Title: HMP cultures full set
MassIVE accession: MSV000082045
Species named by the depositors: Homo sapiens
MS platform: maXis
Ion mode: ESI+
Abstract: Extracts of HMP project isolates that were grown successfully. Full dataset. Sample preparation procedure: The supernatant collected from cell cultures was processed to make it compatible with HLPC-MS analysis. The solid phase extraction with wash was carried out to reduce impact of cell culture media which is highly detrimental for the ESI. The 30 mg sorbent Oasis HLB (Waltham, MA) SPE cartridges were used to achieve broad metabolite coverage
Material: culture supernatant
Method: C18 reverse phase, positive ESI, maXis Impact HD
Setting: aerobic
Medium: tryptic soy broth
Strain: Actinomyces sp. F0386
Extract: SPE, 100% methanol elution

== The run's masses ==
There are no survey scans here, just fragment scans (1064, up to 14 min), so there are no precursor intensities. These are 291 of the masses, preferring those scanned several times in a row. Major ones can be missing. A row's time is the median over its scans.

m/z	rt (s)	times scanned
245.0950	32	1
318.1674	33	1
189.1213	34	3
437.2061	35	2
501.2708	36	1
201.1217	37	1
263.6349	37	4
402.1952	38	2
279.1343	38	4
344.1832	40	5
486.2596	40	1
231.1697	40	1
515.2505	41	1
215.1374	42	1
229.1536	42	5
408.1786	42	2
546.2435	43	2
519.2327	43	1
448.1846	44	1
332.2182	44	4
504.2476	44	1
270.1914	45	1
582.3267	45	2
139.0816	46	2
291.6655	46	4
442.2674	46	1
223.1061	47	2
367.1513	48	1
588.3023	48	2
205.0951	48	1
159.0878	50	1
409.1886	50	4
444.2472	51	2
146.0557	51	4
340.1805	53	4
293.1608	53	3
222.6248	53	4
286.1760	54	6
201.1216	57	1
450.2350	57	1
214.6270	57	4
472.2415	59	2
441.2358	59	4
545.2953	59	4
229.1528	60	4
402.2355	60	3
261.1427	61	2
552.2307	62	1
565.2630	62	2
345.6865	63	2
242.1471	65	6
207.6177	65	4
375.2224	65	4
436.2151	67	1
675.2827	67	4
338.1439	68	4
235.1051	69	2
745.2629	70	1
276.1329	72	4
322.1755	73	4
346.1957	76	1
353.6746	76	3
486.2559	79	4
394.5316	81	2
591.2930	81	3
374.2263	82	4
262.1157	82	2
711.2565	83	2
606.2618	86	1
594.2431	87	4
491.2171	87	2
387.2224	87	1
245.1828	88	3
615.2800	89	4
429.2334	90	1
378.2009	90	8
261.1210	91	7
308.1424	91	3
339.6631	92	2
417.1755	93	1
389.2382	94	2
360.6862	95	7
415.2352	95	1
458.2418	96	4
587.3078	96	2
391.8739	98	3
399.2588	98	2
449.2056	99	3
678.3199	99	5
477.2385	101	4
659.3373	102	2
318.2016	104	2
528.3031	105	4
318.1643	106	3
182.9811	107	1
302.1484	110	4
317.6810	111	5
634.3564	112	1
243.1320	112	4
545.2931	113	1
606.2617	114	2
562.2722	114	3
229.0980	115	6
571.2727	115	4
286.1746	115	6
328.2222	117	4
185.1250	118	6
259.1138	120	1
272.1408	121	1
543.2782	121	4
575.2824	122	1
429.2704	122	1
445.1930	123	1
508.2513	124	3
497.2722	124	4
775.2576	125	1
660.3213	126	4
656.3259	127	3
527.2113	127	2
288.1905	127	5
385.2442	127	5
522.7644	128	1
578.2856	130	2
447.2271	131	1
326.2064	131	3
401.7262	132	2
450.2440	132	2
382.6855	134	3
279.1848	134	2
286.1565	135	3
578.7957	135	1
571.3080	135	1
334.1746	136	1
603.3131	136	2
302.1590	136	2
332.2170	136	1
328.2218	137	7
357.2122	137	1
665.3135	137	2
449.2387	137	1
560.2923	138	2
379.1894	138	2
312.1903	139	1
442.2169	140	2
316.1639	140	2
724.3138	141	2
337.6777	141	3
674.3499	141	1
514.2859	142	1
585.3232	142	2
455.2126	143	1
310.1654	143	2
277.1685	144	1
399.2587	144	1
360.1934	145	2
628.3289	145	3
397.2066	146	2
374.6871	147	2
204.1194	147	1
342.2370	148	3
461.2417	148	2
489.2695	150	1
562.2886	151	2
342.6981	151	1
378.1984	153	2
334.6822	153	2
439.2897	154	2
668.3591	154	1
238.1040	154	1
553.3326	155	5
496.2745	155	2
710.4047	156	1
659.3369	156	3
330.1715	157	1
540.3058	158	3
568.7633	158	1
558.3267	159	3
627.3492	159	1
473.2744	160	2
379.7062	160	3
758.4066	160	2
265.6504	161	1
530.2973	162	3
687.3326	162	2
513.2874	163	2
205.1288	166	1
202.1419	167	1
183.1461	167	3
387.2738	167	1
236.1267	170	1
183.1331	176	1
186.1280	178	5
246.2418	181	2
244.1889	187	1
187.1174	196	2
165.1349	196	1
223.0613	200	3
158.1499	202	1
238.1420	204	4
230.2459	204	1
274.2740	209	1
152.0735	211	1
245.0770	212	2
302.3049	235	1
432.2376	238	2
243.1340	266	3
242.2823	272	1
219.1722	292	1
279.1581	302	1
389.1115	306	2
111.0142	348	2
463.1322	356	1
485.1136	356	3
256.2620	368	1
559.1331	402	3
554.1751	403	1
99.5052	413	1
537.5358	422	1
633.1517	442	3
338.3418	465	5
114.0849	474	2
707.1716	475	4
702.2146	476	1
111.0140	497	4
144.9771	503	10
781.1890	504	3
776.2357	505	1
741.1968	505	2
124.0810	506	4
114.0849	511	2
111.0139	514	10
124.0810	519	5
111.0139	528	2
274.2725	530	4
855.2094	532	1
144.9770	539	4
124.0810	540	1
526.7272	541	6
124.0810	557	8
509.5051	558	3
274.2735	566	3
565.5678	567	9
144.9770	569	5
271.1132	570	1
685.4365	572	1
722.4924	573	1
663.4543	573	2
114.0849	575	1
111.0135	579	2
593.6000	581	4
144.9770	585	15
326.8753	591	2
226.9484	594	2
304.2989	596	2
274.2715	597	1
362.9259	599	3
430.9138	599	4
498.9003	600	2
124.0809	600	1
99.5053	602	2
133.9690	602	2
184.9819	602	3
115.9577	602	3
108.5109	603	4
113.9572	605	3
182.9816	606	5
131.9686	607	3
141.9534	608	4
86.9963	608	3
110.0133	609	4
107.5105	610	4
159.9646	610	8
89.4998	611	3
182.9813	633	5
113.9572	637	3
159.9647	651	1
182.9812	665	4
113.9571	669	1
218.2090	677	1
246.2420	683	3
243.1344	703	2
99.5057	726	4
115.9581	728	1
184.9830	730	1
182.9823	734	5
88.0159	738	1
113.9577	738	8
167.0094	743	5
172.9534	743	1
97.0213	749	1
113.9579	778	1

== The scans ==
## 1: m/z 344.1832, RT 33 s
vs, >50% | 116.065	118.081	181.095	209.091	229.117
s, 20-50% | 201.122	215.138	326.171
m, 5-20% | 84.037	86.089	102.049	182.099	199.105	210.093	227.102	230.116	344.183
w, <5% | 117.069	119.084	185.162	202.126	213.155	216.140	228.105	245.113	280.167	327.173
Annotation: C15H26N3O6+; most likely C15H25N3O6 as [M+H]+. No structure assigned.
Fragment ions: m/z 344.183 precursor | m/z 326.171 C15H24N3O5+ | m/z 280.167 C14H22N3O3+ | m/z 245.113 C10H17N2O5+ | m/z 230.116 C14H16NO2+ | m/z 229.117 C10H17N2O4+ | m/z 227.102 C10H15N2O4+ | m/z 215.138 C10H19N2O3+ | m/z 209.091 C10H13N2O3+ | m/z 201.122 C9H17N2O3+

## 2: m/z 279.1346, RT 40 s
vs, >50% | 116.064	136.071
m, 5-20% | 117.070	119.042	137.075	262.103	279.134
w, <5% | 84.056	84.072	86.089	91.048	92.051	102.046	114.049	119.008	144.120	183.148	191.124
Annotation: [M+H]+ of C14H18N2O4; probably tyrosyl-proline, NC(Cc1ccc(O)cc1)C(=O)N1CCCC1C(=O)O or a near isomer. Class: Carboxylic acids and derivatives. A better scan would help confirm this.

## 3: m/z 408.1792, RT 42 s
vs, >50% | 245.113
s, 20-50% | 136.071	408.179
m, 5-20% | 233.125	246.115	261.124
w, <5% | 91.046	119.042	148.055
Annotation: [M+H]+ of C19H25N3O7; probably Tyr-Pro-Glu, NC(Cc1ccc(O)cc1)C(=O)N1CCCC1C(=O)NC(CCC(=O)O)C(=O)O or a near isomer. Class: Polypeptides.
Fragment ions: m/z 408.179 precursor | m/z 261.124 C14H17N2O3+ | m/z 245.113 C10H17N2O5+ | m/z 136.071 C3H10N3O3+

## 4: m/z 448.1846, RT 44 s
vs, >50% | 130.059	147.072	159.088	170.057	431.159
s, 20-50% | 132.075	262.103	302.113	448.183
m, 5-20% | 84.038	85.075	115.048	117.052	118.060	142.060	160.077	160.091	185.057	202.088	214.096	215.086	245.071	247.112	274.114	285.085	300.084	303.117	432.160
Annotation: Tentatively NC(=O)CCC(NC(=O)C(CC(=O)O)NC(=O)C(N)Cc1c[nH]c2ccccc12)C(=O)O or a related isomer (C20H25N5O7, [M+H]+). Class: Polypeptides.
Fragment ions: m/z 448.183 precursor | m/z 302.113 C15H16N3O4+ | m/z 285.085 C15H13N2O4+ | m/z 274.114 C9H16N5O5+ | m/z 262.103 C9H16N3O6+ | m/z 245.071 C16H9N2O+ | m/z 214.096 C12H12N3O+ | m/z 159.088 C5H11N4O2+ | m/z 142.060 C5H8N3O2+ | m/z 132.075 C4H10N3O2+ | m/z 130.059 C4H8N3O2+ | m/z 118.060 C3H8N3O2+ | m/z 85.075 C4H9N2+

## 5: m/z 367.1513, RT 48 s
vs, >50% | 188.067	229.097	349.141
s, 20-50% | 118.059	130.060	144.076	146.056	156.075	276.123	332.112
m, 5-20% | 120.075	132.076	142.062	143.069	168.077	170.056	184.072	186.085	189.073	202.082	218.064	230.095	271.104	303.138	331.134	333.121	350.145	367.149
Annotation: [M+H]+ of C17H22N2O7; probably 1-beta-D-Glucopyranosyl-L-tryptophan, NC(Cc1cn(C2OC(CO)C(O)C(O)C2O)c2ccccc12)C(=O)O or a near isomer.
Fragment ions: m/z 367.149 precursor | m/z 349.141 C17H21N2O6+ | m/z 332.112 C17H18NO6+ | m/z 276.123 C15H18NO4+ | m/z 229.097 C13H13N2O2+ | m/z 218.064 C8H12NO6+ | m/z 168.077 C9H12O3+• | m/z 143.069 C7H11O3+
Structure candidates for C17H22N2O7 [M+H]+, most likely first: 1-beta-D-Glucopyranosyl-L-tryptophan, NC(Cc1cn(C2OC(CO)C(O)C(O)C2O)c2ccccc12)C(=O)O 0.19 | Tryptophan 2-C-mannoside, NC(Cc1c(C2OC(CO)C(O)C(O)C2O)[nH]c2ccccc12)C(=O)O 0.11 | not listed 0.70

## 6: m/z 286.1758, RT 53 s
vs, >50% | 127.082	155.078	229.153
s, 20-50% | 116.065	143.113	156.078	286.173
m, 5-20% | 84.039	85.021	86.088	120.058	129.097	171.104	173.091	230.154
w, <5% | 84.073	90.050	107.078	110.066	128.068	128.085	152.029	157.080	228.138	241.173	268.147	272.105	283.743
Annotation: C13H24N3O4+; most likely C13H23N3O4 as [M+H]+. No structure assigned. Much of the strong signal is not assigned to this ion.

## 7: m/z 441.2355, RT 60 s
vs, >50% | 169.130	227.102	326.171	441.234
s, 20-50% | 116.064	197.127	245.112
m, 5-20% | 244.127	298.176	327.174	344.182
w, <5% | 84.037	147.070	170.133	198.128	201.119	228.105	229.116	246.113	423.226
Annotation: C20H33N4O7+; most likely C20H32N4O7 as [M+H]+. No structure assigned.
Fragment ions: m/z 441.234 precursor | m/z 344.182 C15H26N3O6+ | m/z 326.171 C15H24N3O5+ | m/z 298.176 C14H24N3O4+ | m/z 245.112 C10H17N2O5+ | m/z 244.127 C10H18N3O4+ | m/z 227.102 C10H15N2O4+ | m/z 197.127 C10H17N2O2+
Structure candidates for C20H32N4O7 [M+H]+, most likely first: CC(C)C(NC(=O)C1CCCN1)C(=O)NC(CCC(=O)O)C(=O)N1CCCC1C(=O)O (in silico) 0.15 | not listed 0.85

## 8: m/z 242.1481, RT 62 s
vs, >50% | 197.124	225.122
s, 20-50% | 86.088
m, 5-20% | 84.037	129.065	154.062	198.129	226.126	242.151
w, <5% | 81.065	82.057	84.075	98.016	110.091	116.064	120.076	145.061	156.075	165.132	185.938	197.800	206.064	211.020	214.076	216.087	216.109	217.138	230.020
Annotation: C11H20N3O3+; most likely C11H19N3O3 as [M+H]+. No structure assigned. Much of the strong signal is not assigned to this ion.

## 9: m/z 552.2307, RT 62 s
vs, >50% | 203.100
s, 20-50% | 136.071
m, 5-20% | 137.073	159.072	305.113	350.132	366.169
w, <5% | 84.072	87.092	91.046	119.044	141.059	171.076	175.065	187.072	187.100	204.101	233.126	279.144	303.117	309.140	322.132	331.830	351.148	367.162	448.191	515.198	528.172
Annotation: Tentatively CC(NC(=O)C(N)CC(=O)O)C(=O)NC(Cc1ccc(O)cc1)C(=O)N1CCCC1C(=O)NC(CO)C(=O)O or a related isomer (C24H33N5O10, [M+H]+). Class: Polypeptides.
Fragment ions: m/z 366.169 C22H24NO4+ | m/z 305.113 C15H17N2O5+ | m/z 136.071 C3H10N3O3+

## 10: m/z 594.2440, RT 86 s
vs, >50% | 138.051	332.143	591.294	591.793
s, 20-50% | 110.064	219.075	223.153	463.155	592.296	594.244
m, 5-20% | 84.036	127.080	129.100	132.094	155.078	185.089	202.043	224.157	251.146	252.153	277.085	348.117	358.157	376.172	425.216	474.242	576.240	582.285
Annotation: C23H40N5O11S+; most likely C23H39N5O11S as [M+H]+. No structure assigned. A better scan would help confirm this.
Fragment ions: m/z 594.244 precursor | m/z 463.155 C22H27N2O7S+ | m/z 358.157 C10H24N5O9+ | m/z 219.075 C11H11N2O3+ | m/z 202.043 C10H8N3S+ | m/z 185.089 C6H11N5O2+•

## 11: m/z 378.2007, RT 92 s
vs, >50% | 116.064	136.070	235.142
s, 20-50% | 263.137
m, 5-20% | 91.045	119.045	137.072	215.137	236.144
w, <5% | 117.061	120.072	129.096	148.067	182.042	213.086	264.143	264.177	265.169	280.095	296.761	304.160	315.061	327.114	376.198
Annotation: C19H28N3O5+; most likely C19H27N3O5 as [M+H]+. No structure assigned. Class: Carboxylic acids and derivatives.
Fragment ions: m/z 263.137 C14H19N2O3+ | m/z 215.137 C10H19N2O3+ | m/z 136.070 C3H10N3O3+ | m/z 119.045 C3H7N2O3+
Structure candidates for C19H27N3O5 [M+H]+, most likely first: Tyr-Val-Pro, CC(C)C(NC(=O)C(N)Cc1ccc(O)cc1)C(=O)N1CCCC1C(=O)O 0.15 | Val-Tyr-Pro, CC(C)C(N)C(=O)NC(Cc1ccc(O)cc1)C(=O)N1CCCC1C(=O)O 0.07 | not listed 0.78

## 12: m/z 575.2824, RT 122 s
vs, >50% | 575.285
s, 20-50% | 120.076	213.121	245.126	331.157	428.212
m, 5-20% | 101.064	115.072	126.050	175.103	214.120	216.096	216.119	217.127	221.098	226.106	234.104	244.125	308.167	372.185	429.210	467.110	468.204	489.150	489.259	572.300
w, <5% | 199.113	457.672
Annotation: Tentatively NC(=O)CCC(NC(=O)C1CCCN1C(=O)C1CCCN1C(=O)C(N)Cc1ccccc1)C(=O)NC(CO)C(=O)O or a related isomer (C27H38N6O8, [M+H]+). Class: Polypeptides. A better scan would help confirm this.
Fragment ions: m/z 575.285 precursor | m/z 428.212 C18H30N5O7+ | m/z 372.185 C15H26N5O6+ | m/z 331.157 C8H23N6O8+ | m/z 244.125 C5H18N5O6+ | m/z 234.104 C17H14O+• | m/z 213.121 C8H15N5O2+• | m/z 120.076 C3H10N3O2+

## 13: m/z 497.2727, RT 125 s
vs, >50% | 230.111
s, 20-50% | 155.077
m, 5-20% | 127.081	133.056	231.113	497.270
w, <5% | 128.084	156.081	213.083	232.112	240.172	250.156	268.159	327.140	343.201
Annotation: Tentatively CCC(C)C(NC(=O)C1CCCN1C(=O)CN)C(=O)N1CCCC1C(=O)NC(CC(N)=O)C(=O)O or a related isomer (C22H36N6O7, [M+H]+). Class: Polypeptides.
Fragment ions: m/z 497.270 precursor | m/z 213.083 C4H13N4O6+

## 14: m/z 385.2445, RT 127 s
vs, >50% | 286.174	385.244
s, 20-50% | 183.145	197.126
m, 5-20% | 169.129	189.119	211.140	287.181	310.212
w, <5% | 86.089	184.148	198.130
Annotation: C18H33N4O5+; most likely C18H32N4O5 as [M+H]+. No structure assigned. Class: Polypeptides.
Fragment ions: m/z 385.244 precursor | m/z 310.212 C16H28N3O3+ | m/z 286.174 C13H24N3O4+ | m/z 211.140 C6H19N4O4+
Structure candidates for C18H32N4O5 [M+H]+, most likely first: CC(C)CC(NC(=O)C1CCCN1C(=O)C(N)C(C)C)C(=O)NCC(=O)O (in silico) 0.07 | CCC(C)C(NC(=O)C1CCCN1C(=O)C(N)C(C)C)C(=O)NCC(=O)O (in silico) 0.04 | not listed 0.89

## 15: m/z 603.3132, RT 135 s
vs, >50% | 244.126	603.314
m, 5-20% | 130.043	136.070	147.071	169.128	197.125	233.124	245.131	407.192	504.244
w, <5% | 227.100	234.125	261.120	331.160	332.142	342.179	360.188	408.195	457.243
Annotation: [M+H]+ of C29H42N6O8; probably CC(C)C(N)C(=O)N1CCCC1C(=O)NC(Cc1ccc(O)cc1)C(=O)N1CCCC1C(=O)NC(CCC(N)=O)C(=O)O or a near isomer. Class: Polypeptides.
Fragment ions: m/z 603.314 precursor | m/z 504.244 C24H34N5O7+ | m/z 360.188 C14H26N5O6+ | m/z 244.126 C5H18N5O6+ | m/z 233.124 C8H17N4O4+ | m/z 197.125 C5H17N4O4+ | m/z 136.070 C3H10N3O3+

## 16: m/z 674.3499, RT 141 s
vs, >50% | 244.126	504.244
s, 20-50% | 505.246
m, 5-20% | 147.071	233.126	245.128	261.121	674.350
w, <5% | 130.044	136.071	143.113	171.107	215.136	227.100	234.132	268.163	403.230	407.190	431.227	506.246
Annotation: Tentatively CC(N)C(=O)NC(C(=O)N1CCCC1C(=O)NC(Cc1ccc(O)cc1)C(=O)N1CCCC1C(=O)NC(CCC(N)=O)C(=O)O)C(C)C or a related isomer (C32H47N7O9, [M+H]+).
Fragment ions: m/z 674.350 precursor | m/z 244.126 C8H16N6O3+• | m/z 136.071 C3H10N3O3+

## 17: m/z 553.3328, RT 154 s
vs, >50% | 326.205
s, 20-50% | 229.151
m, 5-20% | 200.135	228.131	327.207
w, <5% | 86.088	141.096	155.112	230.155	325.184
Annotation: C26H45N6O7+; most likely C26H44N6O7 as [M+H]+. No structure assigned. Class: Polypeptides.
Fragment ions: m/z 228.131 C5H18N5O5+

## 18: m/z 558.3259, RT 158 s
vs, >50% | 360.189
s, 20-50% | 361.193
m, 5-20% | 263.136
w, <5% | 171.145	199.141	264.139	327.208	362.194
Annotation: [M+H]+ of C29H43N5O6; probably CC(C)C(N)C(=O)NC(C(=O)N1CCCC1C(=O)N1CCCC1C(=O)NC(Cc1ccccc1)C(=O)O)C(C)C or a near isomer. Class: Polypeptides.

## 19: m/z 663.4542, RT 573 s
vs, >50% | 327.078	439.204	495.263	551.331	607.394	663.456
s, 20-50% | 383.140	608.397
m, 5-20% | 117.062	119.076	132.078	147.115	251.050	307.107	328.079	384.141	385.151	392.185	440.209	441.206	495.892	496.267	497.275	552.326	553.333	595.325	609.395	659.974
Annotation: [M+H]+ of C42H63O4P. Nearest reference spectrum Tris(2,4-di-tert-butylphenyl)phosphate, c1cc(C(C)(C)C)cc(C(C)(C)C)c1OP(=O)(Oc1ccc(C(C)(C)C)cc1C(C)(C)C)Oc1ccc(C(C)(C)C)cc1C(C)(C)C; the fit is partial, so an isomer is as likely. Compound class: Organic phosphoric acids and derivatives.
Fragment ions: m/z 663.456 precursor | m/z 607.394 C38H56O4P+ | m/z 551.331 C34H48O4P+ | m/z 495.263 C30H40O4P+ | m/z 439.204 C26H32O4P+ | m/z 383.140 C22H24O4P+

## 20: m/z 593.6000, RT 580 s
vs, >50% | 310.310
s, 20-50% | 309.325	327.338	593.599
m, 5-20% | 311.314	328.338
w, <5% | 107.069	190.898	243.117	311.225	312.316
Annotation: [M+H]+ of C38H76N2O2; probably CCCCCCCCCCCCCCCCCC(=O)NCCNC(=O)CCCCCCCCCCCCCCCCC or a near isomer. Class: Fatty Acyls.
Fragment ions: m/z 593.599 precursor | m/z 327.338 C20H43N2O+ | m/z 310.310 C20H40NO+ | m/z 309.325 C20H41N2+

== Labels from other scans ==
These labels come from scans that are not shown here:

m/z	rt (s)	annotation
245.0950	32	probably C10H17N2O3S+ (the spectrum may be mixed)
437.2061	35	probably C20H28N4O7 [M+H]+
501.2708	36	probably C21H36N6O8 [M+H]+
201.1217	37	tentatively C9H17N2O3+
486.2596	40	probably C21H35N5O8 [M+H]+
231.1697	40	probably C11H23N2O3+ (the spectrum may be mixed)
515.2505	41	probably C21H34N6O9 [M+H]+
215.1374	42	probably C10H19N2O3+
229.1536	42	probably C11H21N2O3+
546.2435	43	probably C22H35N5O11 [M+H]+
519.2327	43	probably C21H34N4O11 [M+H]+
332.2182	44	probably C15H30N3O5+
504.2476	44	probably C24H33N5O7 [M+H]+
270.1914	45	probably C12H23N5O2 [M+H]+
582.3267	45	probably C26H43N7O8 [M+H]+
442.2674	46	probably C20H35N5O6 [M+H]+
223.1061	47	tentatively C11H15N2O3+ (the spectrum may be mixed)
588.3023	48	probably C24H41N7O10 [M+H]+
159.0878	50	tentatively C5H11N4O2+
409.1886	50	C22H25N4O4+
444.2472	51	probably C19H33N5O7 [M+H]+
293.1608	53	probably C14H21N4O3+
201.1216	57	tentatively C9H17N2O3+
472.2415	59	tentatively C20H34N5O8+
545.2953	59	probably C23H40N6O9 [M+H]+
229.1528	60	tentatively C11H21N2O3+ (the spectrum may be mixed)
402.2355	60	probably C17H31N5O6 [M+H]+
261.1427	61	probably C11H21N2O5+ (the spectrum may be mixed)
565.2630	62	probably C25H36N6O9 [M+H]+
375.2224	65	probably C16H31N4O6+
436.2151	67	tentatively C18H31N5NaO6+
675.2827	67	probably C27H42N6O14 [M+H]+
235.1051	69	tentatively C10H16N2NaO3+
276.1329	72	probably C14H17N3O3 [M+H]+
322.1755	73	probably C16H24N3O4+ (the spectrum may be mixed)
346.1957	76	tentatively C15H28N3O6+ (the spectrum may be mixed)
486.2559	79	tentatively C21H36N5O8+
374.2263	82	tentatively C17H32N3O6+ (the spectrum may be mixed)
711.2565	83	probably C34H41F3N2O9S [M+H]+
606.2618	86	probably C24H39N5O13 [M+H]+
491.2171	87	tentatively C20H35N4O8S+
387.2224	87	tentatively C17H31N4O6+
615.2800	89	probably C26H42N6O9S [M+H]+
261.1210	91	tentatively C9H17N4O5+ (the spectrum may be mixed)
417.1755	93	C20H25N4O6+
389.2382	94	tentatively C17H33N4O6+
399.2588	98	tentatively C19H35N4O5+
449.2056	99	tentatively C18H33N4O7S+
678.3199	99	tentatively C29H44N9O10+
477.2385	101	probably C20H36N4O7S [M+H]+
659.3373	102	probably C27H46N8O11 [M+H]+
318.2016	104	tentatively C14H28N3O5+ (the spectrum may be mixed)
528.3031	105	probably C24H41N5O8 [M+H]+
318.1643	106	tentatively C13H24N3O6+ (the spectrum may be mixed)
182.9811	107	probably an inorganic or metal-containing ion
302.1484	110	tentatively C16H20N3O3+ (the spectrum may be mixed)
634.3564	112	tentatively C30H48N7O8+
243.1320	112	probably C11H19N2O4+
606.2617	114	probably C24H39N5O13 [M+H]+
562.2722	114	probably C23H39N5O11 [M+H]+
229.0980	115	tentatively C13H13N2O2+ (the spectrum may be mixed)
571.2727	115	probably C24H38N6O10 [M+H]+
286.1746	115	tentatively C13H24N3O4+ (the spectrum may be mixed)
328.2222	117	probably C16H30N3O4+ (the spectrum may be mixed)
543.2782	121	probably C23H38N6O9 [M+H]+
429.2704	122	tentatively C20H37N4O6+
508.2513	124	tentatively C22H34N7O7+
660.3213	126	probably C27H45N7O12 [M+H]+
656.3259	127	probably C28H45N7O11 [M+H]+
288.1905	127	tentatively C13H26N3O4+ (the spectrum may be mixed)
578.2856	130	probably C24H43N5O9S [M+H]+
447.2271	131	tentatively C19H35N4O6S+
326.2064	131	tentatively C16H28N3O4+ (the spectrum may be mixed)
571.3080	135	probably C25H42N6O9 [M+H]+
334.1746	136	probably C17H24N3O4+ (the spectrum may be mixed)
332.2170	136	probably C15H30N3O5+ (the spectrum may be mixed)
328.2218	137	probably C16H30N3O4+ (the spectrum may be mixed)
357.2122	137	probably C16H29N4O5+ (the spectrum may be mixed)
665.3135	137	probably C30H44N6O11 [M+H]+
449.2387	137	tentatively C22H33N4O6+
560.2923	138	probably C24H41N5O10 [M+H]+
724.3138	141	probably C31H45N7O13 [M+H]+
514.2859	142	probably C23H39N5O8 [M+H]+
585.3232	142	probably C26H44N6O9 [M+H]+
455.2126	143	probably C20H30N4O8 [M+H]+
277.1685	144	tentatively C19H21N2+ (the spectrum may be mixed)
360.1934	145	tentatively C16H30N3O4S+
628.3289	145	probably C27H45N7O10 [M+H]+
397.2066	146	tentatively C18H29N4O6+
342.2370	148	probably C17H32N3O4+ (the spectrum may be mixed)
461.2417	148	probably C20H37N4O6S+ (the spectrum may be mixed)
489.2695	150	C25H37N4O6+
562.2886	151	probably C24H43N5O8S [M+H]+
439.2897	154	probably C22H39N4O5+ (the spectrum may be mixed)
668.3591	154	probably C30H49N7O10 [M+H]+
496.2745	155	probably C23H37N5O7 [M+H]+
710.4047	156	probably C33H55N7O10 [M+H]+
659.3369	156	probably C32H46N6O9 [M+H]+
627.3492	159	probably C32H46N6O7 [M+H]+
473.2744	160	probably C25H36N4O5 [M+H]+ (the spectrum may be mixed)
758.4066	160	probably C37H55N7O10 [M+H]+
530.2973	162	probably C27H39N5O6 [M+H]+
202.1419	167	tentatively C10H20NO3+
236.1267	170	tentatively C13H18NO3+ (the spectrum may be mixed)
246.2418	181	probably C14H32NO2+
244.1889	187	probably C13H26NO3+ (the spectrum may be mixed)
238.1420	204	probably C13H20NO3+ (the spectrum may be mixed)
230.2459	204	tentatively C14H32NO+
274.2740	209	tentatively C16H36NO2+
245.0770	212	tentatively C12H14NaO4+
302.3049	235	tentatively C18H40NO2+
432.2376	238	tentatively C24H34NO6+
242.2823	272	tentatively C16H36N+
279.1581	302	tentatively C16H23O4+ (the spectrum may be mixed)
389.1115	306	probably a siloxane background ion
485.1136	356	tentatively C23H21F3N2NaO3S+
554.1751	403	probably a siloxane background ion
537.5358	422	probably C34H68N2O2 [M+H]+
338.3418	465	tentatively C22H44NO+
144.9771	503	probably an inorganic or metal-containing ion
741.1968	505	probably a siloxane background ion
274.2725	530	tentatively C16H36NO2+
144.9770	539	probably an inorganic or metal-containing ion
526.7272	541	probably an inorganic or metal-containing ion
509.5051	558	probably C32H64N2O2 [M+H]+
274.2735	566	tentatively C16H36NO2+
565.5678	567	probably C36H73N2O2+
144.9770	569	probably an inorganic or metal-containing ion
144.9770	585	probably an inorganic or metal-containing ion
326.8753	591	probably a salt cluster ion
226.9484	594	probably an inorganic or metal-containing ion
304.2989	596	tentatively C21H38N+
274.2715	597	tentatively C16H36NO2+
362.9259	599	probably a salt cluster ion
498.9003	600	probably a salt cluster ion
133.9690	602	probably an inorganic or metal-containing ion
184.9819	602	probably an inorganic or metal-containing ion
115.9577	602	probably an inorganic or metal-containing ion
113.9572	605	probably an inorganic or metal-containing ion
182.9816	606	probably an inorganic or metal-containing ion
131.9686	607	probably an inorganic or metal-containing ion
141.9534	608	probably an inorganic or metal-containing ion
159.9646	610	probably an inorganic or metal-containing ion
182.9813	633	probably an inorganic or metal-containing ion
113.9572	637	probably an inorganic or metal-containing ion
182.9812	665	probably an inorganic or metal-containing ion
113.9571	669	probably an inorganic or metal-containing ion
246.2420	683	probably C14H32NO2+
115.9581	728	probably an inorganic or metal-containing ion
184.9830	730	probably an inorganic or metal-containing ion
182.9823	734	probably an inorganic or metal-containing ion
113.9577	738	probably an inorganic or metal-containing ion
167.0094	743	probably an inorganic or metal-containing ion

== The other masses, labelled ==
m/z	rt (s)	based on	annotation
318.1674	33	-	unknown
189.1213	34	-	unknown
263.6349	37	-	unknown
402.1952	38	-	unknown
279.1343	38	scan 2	likely tyrosyl-proline or an isomer, C14H18N2O4 [M+H]+
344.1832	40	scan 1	probably C15H25N3O6 [M+H]+
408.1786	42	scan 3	likely Tyr-Pro-Glu or an isomer, C19H25N3O7 [M+H]+
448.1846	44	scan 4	tentatively NC(=O)CCC(NC(=O)C(CC(=O)O)NC(=O)C(N)Cc1c[nH]c2ccccc12)C(=O)O or an isomer, C20H25N5O7 [M+H]+
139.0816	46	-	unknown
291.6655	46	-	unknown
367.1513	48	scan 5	likely 1-beta-D-Glucopyranosyl-L-tryptophan or an isomer, C17H22N2O7 [M+H]+
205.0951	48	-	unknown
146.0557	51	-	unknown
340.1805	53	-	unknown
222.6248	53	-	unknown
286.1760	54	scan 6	probably C13H23N3O4 [M+H]+ (the spectrum may be mixed)
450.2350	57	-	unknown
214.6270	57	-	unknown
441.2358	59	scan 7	probably C20H32N4O7 [M+H]+
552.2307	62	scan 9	tentatively CC(NC(=O)C(N)CC(=O)O)C(=O)NC(Cc1ccc(O)cc1)C(=O)N1CCCC1C(=O)NC(CO)C(=O)O or an isomer, C24H33N5O10 [M+H]+
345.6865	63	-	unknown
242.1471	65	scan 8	probably C11H19N3O3 [M+H]+ (the spectrum may be mixed)
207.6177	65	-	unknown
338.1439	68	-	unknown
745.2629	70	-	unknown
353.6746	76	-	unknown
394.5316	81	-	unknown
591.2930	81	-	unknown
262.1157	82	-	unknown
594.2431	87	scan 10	probably C23H39N5O11S [M+H]+
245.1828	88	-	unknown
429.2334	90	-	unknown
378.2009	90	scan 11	probably C19H27N3O5 [M+H]+
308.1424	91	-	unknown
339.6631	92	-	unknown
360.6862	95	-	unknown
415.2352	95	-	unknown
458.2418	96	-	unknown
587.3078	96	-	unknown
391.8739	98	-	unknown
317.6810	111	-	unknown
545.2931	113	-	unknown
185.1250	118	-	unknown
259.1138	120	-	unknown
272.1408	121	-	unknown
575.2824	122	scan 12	tentatively NC(=O)CCC(NC(=O)C1CCCN1C(=O)C1CCCN1C(=O)C(N)Cc1ccccc1)C(=O)NC(CO)C(=O)O or an isomer, C27H38N6O8 [M+H]+
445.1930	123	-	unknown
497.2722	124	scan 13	tentatively CCC(C)C(NC(=O)C1CCCN1C(=O)CN)C(=O)N1CCCC1C(=O)NC(CC(N)=O)C(=O)O or an isomer, C22H36N6O7 [M+H]+
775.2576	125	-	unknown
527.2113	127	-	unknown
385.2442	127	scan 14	probably C18H32N4O5 [M+H]+
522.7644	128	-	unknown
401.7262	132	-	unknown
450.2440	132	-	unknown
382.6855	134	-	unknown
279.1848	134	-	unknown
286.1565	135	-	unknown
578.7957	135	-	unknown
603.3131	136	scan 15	likely CC(C)C(N)C(=O)N1CCCC1C(=O)NC(Cc1ccc(O)cc1)C(=O)N1CCCC1C(=O)NC(CCC(N)=O)C(=O)O or an isomer, C29H42N6O8 [M+H]+
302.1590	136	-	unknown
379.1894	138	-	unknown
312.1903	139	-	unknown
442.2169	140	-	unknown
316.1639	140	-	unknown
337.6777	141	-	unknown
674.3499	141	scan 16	tentatively CC(N)C(=O)NC(C(=O)N1CCCC1C(=O)NC(Cc1ccc(O)cc1)C(=O)N1CCCC1C(=O)NC(CCC(N)=O)C(=O)O)C(C)C or an isomer, C32H47N7O9 [M+H]+
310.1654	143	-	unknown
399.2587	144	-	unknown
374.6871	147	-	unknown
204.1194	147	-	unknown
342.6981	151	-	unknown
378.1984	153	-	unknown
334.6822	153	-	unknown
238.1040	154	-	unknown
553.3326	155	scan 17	probably C26H44N6O7 [M+H]+
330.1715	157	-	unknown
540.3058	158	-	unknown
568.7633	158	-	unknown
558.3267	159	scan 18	likely CC(C)C(N)C(=O)NC(C(=O)N1CCCC1C(=O)N1CCCC1C(=O)NC(Cc1ccccc1)C(=O)O)C(C)C or an isomer, C29H43N5O6 [M+H]+
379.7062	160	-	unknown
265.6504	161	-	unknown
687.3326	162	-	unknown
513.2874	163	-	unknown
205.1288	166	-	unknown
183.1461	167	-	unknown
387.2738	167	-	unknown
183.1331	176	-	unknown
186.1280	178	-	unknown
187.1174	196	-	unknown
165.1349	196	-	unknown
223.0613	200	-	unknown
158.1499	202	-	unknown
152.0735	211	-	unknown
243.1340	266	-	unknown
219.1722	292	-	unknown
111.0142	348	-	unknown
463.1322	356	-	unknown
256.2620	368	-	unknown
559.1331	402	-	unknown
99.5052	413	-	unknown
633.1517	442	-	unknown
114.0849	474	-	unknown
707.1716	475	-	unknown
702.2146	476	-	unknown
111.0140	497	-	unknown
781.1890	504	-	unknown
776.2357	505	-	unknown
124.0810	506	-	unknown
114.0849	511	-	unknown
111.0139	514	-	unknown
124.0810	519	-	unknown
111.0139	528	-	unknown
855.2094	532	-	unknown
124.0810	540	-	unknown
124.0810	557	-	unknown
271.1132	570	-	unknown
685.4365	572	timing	probably [M+Na]+ of the molecule that gives 663.4543 (tentatively Tris(2,4-di-tert-butylphenyl)phosphate or an isomer), usually a lab contaminant
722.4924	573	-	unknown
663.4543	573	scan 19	tentatively Tris(2,4-di-tert-butylphenyl)phosphate or an isomer, C42H63O4P [M+H]+, usually a lab contaminant
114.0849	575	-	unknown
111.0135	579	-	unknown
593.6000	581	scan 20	likely CCCCCCCCCCCCCCCCCC(=O)NCCNC(=O)CCCCCCCCCCCCCCCCC or an isomer, C38H76N2O2 [M+H]+, usually a lab contaminant
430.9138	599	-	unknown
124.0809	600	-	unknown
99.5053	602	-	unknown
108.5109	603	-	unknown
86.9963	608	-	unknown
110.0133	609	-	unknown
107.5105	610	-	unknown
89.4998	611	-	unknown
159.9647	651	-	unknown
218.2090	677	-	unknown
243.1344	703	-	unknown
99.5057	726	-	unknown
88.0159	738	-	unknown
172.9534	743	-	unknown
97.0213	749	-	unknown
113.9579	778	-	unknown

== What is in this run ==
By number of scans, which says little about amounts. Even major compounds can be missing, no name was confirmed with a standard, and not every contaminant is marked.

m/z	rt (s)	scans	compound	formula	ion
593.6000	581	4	likely CCCCCCCCCCCCCCCCCC(=O)NCCNC(=O)CCCCCCCCCCCCCCCCC or an isomer, usually a lab contaminant	C38H76N2O2	[M+H]+
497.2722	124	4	tentatively CCC(C)C(NC(=O)C1CCCN1C(=O)CN)C(=O)N1CCCC1C(=O)NC(CC(N)=O)C(=O)O or an isomer	C22H36N6O7	[M+H]+
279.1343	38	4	likely tyrosyl-proline or an isomer	C14H18N2O4	[M+H]+
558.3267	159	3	likely CC(C)C(N)C(=O)NC(C(=O)N1CCCC1C(=O)N1CCCC1C(=O)NC(Cc1ccccc1)C(=O)O)C(C)C or an isomer	C29H43N5O6	[M+H]+
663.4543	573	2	tentatively Tris(2,4-di-tert-butylphenyl)phosphate or an isomer, usually a lab contaminant	C42H63O4P	[M+H]+
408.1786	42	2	likely Tyr-Pro-Glu or an isomer	C19H25N3O7	[M+H]+
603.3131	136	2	likely CC(C)C(N)C(=O)N1CCCC1C(=O)NC(Cc1ccc(O)cc1)C(=O)N1CCCC1C(=O)NC(CCC(N)=O)C(=O)O or an isomer	C29H42N6O8	[M+H]+
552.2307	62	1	tentatively CC(NC(=O)C(N)CC(=O)O)C(=O)NC(Cc1ccc(O)cc1)C(=O)N1CCCC1C(=O)NC(CO)C(=O)O or an isomer	C24H33N5O10	[M+H]+
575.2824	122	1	tentatively NC(=O)CCC(NC(=O)C1CCCN1C(=O)C1CCCN1C(=O)C(N)Cc1ccccc1)C(=O)NC(CO)C(=O)O or an isomer	C27H38N6O8	[M+H]+
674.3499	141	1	tentatively CC(N)C(=O)NC(C(=O)N1CCCC1C(=O)NC(Cc1ccc(O)cc1)C(=O)N1CCCC1C(=O)NC(CCC(N)=O)C(=O)O)C(C)C or an isomer	C32H47N7O9	[M+H]+
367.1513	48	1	likely 1-beta-D-Glucopyranosyl-L-tryptophan or an isomer	C17H22N2O7	[M+H]+
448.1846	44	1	tentatively NC(=O)CCC(NC(=O)C(CC(=O)O)NC(=O)C(N)Cc1c[nH]c2ccccc12)C(=O)O or an isomer	C20H25N5O7	[M+H]+